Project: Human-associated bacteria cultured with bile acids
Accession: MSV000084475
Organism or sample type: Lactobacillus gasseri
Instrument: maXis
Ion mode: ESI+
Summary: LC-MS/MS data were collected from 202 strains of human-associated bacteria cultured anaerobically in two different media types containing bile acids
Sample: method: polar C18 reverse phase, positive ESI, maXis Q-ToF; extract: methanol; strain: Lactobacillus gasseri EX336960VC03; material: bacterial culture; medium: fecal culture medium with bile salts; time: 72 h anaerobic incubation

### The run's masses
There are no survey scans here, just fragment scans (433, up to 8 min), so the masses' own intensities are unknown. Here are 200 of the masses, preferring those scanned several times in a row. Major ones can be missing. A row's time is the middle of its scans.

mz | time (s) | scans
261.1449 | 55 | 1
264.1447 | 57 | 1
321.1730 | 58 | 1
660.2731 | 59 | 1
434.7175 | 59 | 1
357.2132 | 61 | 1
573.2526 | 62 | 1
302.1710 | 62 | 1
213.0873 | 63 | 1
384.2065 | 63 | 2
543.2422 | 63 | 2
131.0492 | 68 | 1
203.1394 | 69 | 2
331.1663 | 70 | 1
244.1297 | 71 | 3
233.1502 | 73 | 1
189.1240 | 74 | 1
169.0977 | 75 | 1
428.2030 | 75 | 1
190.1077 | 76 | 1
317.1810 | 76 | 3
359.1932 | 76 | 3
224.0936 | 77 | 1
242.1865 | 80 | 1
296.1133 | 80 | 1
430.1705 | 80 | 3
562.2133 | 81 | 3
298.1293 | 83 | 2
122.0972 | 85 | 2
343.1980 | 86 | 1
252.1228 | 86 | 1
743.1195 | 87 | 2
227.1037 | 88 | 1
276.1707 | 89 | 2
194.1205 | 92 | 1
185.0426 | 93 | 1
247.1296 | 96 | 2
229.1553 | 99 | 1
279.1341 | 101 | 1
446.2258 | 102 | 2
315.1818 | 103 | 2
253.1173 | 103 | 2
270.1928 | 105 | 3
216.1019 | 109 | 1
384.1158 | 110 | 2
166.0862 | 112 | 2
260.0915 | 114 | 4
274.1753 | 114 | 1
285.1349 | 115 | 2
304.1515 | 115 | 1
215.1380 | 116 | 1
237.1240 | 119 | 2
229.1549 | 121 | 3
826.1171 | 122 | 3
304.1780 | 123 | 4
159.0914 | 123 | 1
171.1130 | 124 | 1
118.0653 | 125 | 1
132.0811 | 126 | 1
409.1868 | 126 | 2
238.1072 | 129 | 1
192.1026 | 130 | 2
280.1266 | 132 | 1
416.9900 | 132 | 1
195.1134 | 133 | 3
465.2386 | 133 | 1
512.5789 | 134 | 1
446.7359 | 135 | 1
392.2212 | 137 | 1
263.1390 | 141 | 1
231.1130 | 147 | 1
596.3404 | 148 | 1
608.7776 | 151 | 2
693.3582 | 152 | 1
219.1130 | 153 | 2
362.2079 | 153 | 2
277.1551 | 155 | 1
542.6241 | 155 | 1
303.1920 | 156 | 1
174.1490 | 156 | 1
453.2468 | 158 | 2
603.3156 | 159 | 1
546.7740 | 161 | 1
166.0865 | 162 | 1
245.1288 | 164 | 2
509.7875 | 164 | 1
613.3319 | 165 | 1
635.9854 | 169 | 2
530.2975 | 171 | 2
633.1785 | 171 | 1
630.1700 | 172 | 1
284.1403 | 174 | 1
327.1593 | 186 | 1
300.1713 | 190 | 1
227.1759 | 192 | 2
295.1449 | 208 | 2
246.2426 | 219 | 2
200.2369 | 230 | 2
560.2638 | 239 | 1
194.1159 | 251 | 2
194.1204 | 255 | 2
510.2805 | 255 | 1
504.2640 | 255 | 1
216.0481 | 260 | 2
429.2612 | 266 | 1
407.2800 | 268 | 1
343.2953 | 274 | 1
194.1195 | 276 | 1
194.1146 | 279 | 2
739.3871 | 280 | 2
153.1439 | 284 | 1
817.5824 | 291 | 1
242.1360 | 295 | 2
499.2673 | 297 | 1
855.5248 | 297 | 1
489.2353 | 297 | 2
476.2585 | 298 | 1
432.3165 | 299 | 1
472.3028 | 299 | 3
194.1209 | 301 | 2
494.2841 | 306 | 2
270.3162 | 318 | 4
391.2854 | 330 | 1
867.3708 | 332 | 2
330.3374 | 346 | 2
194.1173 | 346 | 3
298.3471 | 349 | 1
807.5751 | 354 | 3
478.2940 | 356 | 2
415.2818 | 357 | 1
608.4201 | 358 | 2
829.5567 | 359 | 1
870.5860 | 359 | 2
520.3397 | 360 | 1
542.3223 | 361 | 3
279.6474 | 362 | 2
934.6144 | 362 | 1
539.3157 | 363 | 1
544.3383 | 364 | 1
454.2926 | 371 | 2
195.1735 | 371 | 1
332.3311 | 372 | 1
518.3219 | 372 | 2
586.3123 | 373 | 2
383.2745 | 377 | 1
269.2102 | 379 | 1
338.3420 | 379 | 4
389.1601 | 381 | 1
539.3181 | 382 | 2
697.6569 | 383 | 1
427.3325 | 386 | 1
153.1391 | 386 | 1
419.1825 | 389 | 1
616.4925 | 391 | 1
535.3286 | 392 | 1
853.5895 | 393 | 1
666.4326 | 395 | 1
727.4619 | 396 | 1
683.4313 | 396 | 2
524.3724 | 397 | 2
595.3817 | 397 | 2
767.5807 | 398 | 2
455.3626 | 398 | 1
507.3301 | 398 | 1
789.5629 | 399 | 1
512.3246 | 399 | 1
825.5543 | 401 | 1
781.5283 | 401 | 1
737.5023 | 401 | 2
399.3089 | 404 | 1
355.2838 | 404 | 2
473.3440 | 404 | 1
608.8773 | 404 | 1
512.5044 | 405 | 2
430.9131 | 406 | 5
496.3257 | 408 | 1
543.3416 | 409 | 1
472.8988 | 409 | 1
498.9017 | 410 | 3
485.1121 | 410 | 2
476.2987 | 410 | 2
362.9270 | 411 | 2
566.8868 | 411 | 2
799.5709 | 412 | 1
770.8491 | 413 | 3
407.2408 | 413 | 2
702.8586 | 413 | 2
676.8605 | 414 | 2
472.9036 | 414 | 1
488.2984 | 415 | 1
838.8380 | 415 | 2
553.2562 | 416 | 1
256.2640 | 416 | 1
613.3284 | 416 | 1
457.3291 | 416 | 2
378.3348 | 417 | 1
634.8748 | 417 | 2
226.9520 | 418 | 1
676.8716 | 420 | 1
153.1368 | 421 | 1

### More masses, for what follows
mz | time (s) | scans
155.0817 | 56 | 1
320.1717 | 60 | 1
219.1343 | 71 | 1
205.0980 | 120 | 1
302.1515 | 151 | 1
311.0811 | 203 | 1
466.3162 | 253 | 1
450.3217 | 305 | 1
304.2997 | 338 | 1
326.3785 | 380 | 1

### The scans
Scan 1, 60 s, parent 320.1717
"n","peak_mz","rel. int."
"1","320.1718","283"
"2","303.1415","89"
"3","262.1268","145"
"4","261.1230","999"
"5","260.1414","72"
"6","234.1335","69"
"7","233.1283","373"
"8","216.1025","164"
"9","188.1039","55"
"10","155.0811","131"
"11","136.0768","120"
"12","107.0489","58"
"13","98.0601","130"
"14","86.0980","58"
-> Fragments: 261.1230 C14H17N2O3+, 233.1283 C13H17N2O2+, 216.1025 C13H14NO2+, 155.0811 C7H11N2O2+, 136.0768 C8H10NO+, 98.0601 C5H8NO+. Tentatively N=C(N)NCCCC1NC(=O)C(Cc2ccc(O)cc2)NC1=O or a related isomer (C15H21N5O3, [M+H]+).

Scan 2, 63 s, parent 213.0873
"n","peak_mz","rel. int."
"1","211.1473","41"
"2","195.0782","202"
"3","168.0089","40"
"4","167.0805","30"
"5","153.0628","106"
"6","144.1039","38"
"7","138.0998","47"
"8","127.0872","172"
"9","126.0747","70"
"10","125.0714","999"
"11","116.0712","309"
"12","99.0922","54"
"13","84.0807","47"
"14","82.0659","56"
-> Assigned product ions: 125.0714 C6H9N2O+, 116.0712 C5H10NO2+. Tentatively O=C(O)CC1NC(=O)C2CCCN2C1=O or a related isomer (C9H12N2O4, [M+H]+). Likely class: Carboxylic acids and derivatives.

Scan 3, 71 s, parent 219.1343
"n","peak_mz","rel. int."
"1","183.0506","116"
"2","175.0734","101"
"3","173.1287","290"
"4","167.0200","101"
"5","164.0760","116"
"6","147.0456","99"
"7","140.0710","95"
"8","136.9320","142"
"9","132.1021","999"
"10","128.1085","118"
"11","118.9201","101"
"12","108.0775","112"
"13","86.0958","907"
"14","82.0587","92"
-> Assigned product ions: 173.1287 C8H17N2O2+, 132.1021 C6H14NO2+, 86.0958 C5H12N+. Tentatively Serylleucine, CC(C)CC(NC(=O)C(N)CO)C(=O)O or a related isomer (C9H18N2O4, [M+H]+).
Structure candidates for C9H18N2O4 [M+H]+, most likely first: Serylleucine, CC(C)CC(NC(=O)C(N)CO)C(=O)O (45%); Ser-Ile, CCC(C)C(NC(=O)C(N)CO)C(=O)O (4%); other (51%)

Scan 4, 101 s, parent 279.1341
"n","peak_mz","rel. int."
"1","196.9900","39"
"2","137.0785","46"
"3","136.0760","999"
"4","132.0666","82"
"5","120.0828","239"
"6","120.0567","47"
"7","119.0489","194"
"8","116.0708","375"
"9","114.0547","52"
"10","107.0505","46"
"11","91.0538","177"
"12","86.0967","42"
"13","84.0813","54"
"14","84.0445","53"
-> Assigned ions: 136.0760 C8H10NO+, 116.0708 C5H10NO2+. Tentatively tyrosyl-proline, NC(Cc1ccc(O)cc1)C(=O)N1CCCC1C(=O)O or a related isomer (C14H18N2O4, [M+H]+). Likely class: Carboxylic acids and derivatives.

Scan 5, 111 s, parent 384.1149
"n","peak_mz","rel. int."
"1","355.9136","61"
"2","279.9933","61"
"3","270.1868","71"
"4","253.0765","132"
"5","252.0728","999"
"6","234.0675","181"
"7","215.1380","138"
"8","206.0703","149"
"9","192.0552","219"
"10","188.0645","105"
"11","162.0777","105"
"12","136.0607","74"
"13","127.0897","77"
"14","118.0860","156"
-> Likely S-N6-succinyladenosine, O=C(O)CC(Nc1ncnc2c1ncn2C1OC(CO)C(O)C1O)C(=O)O or a close isomer (C14H17N5O8, [M+H]+).
Structure candidates for C14H17N5O8 [M+H]+, most likely first: S-N6-succinyladenosine, O=C(O)CC(Nc1ncnc2c1ncn2C1OC(CO)C(O)C1O)C(=O)O (45%); other (55%)

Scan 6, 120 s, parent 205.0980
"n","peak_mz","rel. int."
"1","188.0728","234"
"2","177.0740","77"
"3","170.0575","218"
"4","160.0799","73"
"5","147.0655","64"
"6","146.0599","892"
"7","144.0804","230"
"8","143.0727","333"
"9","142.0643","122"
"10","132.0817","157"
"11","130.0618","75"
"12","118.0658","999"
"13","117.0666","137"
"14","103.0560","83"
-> Fragment formulas: 146.0599 C9H8NO+, 144.0804 C10H10N+, 118.0658 C8H8N+. [M+H]+ of C11H12N2O2. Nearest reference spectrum Tryptophan, NC(Cc1c[nH]c2ccccc12)C(=O)O; the fit is partial, so an isomer is as likely. Class: Organoheterocyclic compounds > Indoles and derivatives.

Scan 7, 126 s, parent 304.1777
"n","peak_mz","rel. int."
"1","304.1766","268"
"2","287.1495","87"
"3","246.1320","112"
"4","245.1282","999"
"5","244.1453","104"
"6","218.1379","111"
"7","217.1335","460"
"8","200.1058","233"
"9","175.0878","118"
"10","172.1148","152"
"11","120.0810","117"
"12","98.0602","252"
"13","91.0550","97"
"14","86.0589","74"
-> Fragment formulas: 245.1282 C14H17N2O2+, 244.1453 C14H18N3O+, 217.1335 C13H17N2O+, 120.0810 C8H10N+, 98.0602 C5H8NO+, 91.0550 C7H7+. Likely N=C(N)NCCCC1NC(=O)C(Cc2ccccc2)NC1=O or a close isomer (C15H21N5O2, [M+H]+). Likely class: Carboxylic acids and derivatives.

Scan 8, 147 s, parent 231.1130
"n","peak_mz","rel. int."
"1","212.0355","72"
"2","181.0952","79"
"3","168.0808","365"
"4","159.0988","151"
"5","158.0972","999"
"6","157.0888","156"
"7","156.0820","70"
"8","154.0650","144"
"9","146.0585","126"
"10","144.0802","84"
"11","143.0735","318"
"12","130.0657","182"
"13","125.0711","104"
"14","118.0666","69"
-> Marker ions: 130.0657 indolylmethyl (quinolinium). Tentative: Tetrahydroharman-3-carboxylic acid (C13H14N2O2, [M+H]+), CC1NC(C(=O)O)Cc2c1[nH]c1ccccc21, or a close isomer. Class: Alkaloids and derivatives > Harmala alkaloids.

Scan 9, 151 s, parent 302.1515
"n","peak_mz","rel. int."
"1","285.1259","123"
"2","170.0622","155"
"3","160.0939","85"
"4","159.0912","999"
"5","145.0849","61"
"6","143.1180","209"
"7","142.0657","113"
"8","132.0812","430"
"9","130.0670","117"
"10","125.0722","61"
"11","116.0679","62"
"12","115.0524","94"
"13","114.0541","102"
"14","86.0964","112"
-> Assigned product ions: 159.0912 C10H11N2+, 143.1180 C7H15N2O+, 142.0657 C10H8N+, 132.0812 C9H10N+. Likely trp-pro, NC(Cc1c[nH]c2ccccc12)C(=O)N1CCCC1C(=O)O or a close isomer (C16H19N3O3, [M+H]+). Likely class: Carboxylic acids and derivatives.

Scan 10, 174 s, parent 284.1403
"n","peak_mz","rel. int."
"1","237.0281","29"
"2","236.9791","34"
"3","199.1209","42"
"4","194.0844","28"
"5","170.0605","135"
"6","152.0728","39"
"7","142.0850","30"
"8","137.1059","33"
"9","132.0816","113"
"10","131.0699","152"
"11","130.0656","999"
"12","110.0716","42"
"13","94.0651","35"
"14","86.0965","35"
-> Assigned ions: 170.0605 C11H8NO+, 132.0816 C9H10N+, 130.0656 C9H8N+, 110.0716 C5H8N3+. cyclo(L-Trp-L-Pro), O=C1NC(Cc2c[nH]c3ccccc23)C(=O)N2CCCC12 or a close isomer (C16H17N3O2, [M+H]+). Likely class: Carboxylic acids and derivatives.

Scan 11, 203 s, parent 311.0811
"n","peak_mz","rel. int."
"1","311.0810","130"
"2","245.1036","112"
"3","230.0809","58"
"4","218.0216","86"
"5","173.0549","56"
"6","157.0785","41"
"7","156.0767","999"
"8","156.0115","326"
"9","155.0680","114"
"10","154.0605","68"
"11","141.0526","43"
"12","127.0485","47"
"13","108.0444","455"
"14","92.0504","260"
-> Fragments: 245.1036 C12H13N4O2+, 156.0767 C6H10N3O2+, 156.0115 C6H6NO2S+, 154.0605 C6H8N3O2+, 108.0444 C6H6NO+, 92.0504 C6H6N+. [M+H]+ of C12H14N4O4S, probably Sulfadimethoxine, COc1cc(NS(=O)(=O)c2ccc(N)cc2)nc(OC)n1. Likely class: Benzene and substituted derivatives.
Structure candidates for C12H14N4O4S [M+H]+, most likely first: Sulfadimethoxine, COc1cc(NS(=O)(=O)c2ccc(N)cc2)nc(OC)n1 (78%); sulphamoprine, COc1cc(OC)nc(NS(=O)(=O)c2ccc(N)cc2)n1 (9%); Sulfadoxine, COc1ncnc(NS(=O)(=O)c2ccc(N)cc2)c1OC (5%); other (8%)

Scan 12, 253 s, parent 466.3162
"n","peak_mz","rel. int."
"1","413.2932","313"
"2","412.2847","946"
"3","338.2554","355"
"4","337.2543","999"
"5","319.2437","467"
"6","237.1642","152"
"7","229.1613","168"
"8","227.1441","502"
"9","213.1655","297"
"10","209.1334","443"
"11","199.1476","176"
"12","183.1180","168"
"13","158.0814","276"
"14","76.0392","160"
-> Fragment formulas: 412.2847 C26H38NO3+, 337.2543 C24H33O+. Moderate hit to glycocholic acid, CC(CCC(=O)NCC(=O)O)C1CCC2C3C(O)CC4CC(O)CCC4(C)C3CC(O)C12C; C26H43NO6 as [M+H]+. The formula is firmer than the structure. The spectrum does not separate it from glycohyocholic acid (CC(CCC(=O)NCC(=O)O)C1CCC2C3C(O)C(O)C4CC(O)CCC4(C)C3CCC12C). Class: Lipids and lipid-like molecules > Steroids and steroid derivatives.

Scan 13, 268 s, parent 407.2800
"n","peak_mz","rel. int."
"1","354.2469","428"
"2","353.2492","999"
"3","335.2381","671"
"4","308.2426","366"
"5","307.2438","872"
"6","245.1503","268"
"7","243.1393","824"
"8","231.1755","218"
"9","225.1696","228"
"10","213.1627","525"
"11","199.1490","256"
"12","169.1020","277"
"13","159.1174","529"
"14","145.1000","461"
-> C24H38O5, [M+H]+: 3-alpha-7-beta-12-keto or an isomer (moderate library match). CC(CCC(=O)O)C1CCC2C3C(O)CC4CC(O)CCC4(C)C3CC(=O)C12C

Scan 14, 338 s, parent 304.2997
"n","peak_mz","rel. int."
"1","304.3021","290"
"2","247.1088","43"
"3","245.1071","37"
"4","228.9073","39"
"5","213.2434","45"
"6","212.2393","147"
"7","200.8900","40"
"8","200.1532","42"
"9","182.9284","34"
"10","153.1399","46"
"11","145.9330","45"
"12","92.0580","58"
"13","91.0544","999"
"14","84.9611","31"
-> Likely Benzododecinium, CCCCCCCCCCCC[N+](C)(C)Cc1ccccc1 or a close isomer (C21H38N, [M]+). Likely class: Benzene and substituted derivatives. A better scan would help confirm this.

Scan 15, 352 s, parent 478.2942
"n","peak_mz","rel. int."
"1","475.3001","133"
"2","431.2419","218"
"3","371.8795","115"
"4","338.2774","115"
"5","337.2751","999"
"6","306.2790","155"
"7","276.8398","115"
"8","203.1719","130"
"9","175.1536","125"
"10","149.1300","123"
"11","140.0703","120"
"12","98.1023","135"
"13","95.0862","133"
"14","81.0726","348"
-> Fragment formulas: 337.2751 C21H37O3+, 306.2790 C20H36NO+. Lipid: LPE 18:2 (C23H44NO7P, [M+H]+).

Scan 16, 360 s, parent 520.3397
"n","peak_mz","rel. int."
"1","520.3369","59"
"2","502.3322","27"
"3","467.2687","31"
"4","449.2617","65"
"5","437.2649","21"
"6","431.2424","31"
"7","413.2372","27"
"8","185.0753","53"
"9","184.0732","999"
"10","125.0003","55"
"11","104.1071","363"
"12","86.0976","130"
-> Fragment formulas: 184.0732 C5H15NO4P+, 104.1071 C5H14NO+. LPC 18:2, C26H50NO7P, [M+H]+; lysophosphatidylcholine by its class-specific fragments. Double-bond position and branching are not determined.

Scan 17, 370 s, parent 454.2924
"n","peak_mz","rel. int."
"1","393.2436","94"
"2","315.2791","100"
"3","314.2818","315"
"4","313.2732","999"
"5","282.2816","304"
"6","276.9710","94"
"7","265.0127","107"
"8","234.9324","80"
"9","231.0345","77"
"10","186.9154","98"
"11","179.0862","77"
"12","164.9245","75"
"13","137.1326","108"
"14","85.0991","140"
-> Fragments: 313.2732 C19H37O3+, 179.0862 C14H11+, 137.1326 C10H17+. [M+H]+ of LPE 16:0, C21H44NO7P (rule-based lipid annotation).

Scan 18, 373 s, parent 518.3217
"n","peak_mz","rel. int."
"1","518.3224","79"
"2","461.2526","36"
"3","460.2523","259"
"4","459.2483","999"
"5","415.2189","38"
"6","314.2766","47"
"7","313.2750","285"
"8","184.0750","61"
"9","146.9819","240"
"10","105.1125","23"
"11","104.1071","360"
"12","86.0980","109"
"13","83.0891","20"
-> The precursor loses C3H9N (trimethylamine) to 459.2483. Marker ions: 104.1071 choline. Tentative: LPC 16:0 (C24H50NO7P, [M+Na]+). Belongs to lysophosphatidylcholine.

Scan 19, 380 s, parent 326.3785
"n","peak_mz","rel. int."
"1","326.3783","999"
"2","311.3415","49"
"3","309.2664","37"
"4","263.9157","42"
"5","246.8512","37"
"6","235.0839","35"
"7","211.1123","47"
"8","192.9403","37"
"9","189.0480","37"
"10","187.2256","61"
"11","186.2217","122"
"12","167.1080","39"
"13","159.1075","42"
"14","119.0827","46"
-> Tentatively Didecyl-dimethylammonium, CCCCCCCCCC[N+](C)(C)CCCCCCCCCC or a related isomer (C22H48N, [M]+).

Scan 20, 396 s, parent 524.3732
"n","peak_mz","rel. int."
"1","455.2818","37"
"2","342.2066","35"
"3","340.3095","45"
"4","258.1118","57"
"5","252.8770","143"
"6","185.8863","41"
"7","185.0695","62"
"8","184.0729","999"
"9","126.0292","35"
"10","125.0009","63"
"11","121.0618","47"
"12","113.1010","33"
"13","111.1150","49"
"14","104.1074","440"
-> Peaks explained: 184.0729 C5H15NO4P+, 125.0009 C2H6O4P+, 104.1074 C5H14NO+. Level 3: LPC 18:0 | C26H54NO7P | [M+H]+.

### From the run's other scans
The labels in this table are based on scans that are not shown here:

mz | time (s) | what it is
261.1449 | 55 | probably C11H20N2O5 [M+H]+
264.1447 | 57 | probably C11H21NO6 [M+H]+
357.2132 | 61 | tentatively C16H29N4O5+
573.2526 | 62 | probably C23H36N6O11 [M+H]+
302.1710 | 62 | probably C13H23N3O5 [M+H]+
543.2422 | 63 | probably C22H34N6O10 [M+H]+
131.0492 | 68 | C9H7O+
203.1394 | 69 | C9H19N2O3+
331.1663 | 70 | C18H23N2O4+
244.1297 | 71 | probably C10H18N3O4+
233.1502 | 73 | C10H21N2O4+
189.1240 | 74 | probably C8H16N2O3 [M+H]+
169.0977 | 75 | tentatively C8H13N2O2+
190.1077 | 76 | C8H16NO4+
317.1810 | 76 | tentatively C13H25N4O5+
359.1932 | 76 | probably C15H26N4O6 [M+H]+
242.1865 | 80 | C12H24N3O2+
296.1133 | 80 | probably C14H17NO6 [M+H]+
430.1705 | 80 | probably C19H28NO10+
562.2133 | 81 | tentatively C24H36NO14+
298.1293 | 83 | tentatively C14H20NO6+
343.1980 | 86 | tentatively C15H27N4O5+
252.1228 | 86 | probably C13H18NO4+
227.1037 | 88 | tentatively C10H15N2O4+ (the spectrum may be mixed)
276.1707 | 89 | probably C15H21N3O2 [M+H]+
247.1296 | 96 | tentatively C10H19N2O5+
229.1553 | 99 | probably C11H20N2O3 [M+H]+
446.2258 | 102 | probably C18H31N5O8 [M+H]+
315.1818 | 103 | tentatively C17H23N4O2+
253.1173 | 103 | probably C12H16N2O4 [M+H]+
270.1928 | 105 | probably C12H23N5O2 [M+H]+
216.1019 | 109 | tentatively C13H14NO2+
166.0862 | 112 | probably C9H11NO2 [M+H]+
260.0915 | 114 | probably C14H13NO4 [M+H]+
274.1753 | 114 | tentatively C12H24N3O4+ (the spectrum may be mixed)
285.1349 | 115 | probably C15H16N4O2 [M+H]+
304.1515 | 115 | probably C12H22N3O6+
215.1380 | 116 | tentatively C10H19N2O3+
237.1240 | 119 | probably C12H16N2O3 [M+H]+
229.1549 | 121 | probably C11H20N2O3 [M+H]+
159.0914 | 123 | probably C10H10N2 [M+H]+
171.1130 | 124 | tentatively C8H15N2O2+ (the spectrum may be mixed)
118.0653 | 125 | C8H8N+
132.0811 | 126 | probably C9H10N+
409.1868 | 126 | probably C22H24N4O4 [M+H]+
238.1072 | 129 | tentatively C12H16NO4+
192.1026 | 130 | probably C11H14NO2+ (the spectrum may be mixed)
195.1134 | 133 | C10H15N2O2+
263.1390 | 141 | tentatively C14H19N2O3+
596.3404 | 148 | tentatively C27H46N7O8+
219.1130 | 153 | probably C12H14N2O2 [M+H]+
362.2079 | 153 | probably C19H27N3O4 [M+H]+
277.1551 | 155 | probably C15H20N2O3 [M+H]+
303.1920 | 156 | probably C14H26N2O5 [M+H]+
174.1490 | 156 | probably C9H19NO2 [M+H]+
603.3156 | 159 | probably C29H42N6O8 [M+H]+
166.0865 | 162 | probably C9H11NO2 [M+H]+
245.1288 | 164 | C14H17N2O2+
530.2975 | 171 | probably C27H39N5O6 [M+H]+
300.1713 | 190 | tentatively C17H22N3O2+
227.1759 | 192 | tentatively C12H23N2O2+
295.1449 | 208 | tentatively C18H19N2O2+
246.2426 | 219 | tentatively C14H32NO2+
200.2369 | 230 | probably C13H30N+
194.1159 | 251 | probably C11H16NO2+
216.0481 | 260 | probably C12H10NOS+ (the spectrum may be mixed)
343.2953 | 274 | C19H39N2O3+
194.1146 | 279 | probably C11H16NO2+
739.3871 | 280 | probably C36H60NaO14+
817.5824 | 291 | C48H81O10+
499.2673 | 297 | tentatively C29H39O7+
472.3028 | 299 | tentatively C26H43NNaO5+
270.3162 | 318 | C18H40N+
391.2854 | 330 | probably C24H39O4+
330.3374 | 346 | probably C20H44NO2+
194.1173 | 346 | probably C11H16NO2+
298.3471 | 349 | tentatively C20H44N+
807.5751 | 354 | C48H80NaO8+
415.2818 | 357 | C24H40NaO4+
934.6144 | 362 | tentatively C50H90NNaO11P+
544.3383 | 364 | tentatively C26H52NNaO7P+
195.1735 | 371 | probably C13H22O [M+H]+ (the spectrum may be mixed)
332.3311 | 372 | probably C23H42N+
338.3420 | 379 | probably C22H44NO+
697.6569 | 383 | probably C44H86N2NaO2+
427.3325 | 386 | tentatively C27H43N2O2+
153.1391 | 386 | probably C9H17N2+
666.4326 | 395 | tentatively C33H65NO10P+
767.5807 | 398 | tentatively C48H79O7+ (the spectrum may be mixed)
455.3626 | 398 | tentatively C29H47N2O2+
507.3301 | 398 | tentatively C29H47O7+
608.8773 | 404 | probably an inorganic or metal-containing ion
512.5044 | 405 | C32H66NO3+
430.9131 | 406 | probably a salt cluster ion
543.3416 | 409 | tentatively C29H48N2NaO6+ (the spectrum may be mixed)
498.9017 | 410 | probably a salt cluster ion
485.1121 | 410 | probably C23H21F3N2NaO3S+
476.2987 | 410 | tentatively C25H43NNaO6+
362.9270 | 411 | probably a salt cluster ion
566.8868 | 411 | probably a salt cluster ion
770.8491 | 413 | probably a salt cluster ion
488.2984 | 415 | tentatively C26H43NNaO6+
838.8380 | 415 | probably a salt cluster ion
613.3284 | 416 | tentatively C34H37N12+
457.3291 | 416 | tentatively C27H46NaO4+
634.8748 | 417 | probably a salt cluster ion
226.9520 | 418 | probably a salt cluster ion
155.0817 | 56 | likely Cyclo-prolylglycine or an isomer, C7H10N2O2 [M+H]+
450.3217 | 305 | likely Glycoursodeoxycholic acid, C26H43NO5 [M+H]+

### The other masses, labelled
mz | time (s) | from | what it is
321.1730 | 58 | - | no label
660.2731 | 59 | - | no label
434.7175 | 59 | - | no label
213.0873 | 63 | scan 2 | tentatively O=C(O)CC1NC(=O)C2CCCN2C1=O or an isomer, C9H12N2O4 [M+H]+
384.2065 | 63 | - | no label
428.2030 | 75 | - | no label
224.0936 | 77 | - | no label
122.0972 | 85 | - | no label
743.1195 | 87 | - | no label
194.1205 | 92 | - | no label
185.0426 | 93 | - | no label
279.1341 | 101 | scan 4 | tentatively tyrosyl-proline or an isomer, C14H18N2O4 [M+H]+
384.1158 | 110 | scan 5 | likely S-N6-succinyladenosine or an isomer, C14H17N5O8 [M+H]+
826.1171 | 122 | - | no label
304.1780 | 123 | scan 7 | likely N=C(N)NCCCC1NC(=O)C(Cc2ccccc2)NC1=O or an isomer, C15H21N5O2 [M+H]+
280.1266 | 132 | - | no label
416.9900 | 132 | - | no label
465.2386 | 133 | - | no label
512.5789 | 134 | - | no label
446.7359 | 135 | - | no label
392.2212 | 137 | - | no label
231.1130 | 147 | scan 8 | tentatively Tetrahydroharman-3-carboxylic acid or an isomer, C13H14N2O2 [M+H]+
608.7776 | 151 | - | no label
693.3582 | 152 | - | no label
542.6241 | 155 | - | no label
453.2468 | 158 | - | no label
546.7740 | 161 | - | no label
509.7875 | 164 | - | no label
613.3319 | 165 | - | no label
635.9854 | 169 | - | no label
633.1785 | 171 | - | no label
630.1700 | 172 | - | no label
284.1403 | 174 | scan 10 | cyclo(L-Trp-L-Pro) or an isomer, C16H17N3O2 [M+H]+
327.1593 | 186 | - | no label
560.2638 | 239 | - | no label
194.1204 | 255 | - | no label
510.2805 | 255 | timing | probably [M+2Na-H]+ of the molecule that gives 466.3162 (tentatively glycocholic acid or an isomer)
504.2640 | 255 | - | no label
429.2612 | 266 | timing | probably [M+Na]+ of the molecule that gives 407.2800 (tentatively 3-alpha-7-beta-12-keto or an isomer)
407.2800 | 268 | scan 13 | tentatively 3-alpha-7-beta-12-keto or an isomer, C24H38O5 [M+H]+
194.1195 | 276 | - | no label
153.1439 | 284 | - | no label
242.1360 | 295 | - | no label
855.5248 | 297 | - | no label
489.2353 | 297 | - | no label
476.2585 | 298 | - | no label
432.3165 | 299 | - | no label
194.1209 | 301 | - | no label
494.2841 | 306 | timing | probably [M+2Na-H]+ of the molecule that gives 450.3217 (likely Glycoursodeoxycholic acid)
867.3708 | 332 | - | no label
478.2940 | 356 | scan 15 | LPE 18:2, C23H44NO7P [M+H]+
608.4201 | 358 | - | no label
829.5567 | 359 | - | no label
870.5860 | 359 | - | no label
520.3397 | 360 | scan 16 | LPC 18:2, C26H50NO7P [M+H]+
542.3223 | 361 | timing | probably [M+Na]+ of the molecule that gives 520.3397 (LPC 18:2)
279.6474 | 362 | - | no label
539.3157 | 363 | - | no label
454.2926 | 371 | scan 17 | LPE 16:0, C21H44NO7P [M+H]+
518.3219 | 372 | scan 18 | tentatively LPC 16:0 or an isomer, C24H50NO7P [M+Na]+
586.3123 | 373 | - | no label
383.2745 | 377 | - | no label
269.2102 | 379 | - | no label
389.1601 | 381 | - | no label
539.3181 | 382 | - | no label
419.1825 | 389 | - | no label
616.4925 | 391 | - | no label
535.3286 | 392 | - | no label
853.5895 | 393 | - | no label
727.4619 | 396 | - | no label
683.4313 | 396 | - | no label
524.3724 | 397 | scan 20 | LPC 18:0, C26H54NO7P [M+H]+
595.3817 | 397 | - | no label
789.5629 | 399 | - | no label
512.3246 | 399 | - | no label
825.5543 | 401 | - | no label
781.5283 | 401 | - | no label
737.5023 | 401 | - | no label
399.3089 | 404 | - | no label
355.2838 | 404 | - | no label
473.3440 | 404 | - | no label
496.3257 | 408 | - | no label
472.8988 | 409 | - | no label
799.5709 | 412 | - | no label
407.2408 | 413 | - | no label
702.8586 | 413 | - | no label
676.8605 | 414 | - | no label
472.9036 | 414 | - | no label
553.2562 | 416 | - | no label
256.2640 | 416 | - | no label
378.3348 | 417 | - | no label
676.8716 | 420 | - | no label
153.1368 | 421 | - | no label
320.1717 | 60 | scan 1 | tentatively N=C(N)NCCCC1NC(=O)C(Cc2ccc(O)cc2)NC1=O or an isomer, C15H21N5O3 [M+H]+
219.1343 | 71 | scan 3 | tentatively Serylleucine or an isomer, C9H18N2O4 [M+H]+
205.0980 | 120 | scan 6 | tentatively Tryptophan or an isomer, C11H12N2O2 [M+H]+
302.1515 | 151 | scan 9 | likely trp-pro or an isomer, C16H19N3O3 [M+H]+
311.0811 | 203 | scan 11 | likely Sulfadimethoxine, C12H14N4O4S [M+H]+, often an added standard
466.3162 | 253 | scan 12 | tentatively glycocholic acid or an isomer, C26H43NO6 [M+H]+
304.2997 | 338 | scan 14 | likely Benzododecinium or an isomer, C21H38N [M]+, usually a lab contaminant
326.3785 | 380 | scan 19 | tentatively Didecyl-dimethylammonium or an isomer, C22H48N [M]+, usually a lab contaminant

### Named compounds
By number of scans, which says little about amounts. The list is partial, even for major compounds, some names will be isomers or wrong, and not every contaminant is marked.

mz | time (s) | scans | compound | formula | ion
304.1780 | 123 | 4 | likely N=C(N)NCCCC1NC(=O)C(Cc2ccccc2)NC1=O or an isomer | C15H21N5O2 | [M+H]+
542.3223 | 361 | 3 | LPC 18:2 | C26H50NO7P | probably [M+Na]+
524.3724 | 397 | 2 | LPC 18:0 | C26H54NO7P | [M+H]+
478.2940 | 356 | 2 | LPE 18:2 | C23H44NO7P | [M+H]+
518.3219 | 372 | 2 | tentatively LPC 16:0 or an isomer | C24H50NO7P | [M+Na]+
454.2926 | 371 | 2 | LPE 16:0 | C21H44NO7P | [M+H]+
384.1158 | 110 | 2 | likely S-N6-succinyladenosine or an isomer | C14H17N5O8 | [M+H]+
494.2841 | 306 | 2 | likely Glycoursodeoxycholic acid | C26H43NO5 | probably [M+2Na-H]+
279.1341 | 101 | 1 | tentatively tyrosyl-proline or an isomer | C14H18N2O4 | [M+H]+
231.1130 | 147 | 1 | tentatively Tetrahydroharman-3-carboxylic acid or an isomer | C13H14N2O2 | [M+H]+
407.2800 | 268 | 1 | tentatively 3-alpha-7-beta-12-keto or an isomer | C24H38O5 | [M+H]+
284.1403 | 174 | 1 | cyclo(L-Trp-L-Pro) or an isomer | C16H17N3O2 | [M+H]+
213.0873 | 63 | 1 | tentatively O=C(O)CC1NC(=O)C2CCCN2C1=O or an isomer | C9H12N2O4 | [M+H]+
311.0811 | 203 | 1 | likely Sulfadimethoxine, often an added standard | C12H14N4O4S | [M+H]+
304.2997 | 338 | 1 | likely Benzododecinium or an isomer, usually a lab contaminant | C21H38N | [M]+
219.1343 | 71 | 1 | tentatively Serylleucine or an isomer | C9H18N2O4 | [M+H]+
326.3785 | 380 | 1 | tentatively Didecyl-dimethylammonium or an isomer, usually a lab contaminant | C22H48N | [M]+
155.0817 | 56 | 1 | likely Cyclo-prolylglycine or an isomer | C7H10N2O2 | [M+H]+
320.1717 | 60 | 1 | tentatively N=C(N)NCCCC1NC(=O)C(Cc2ccc(O)cc2)NC1=O or an isomer | C15H21N5O3 | [M+H]+
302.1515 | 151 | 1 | likely trp-pro or an isomer | C16H19N3O3 | [M+H]+
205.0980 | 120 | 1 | tentatively Tryptophan or an isomer | C11H12N2O2 | [M+H]+
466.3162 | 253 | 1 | tentatively glycocholic acid or an isomer | C26H43NO6 | [M+H]+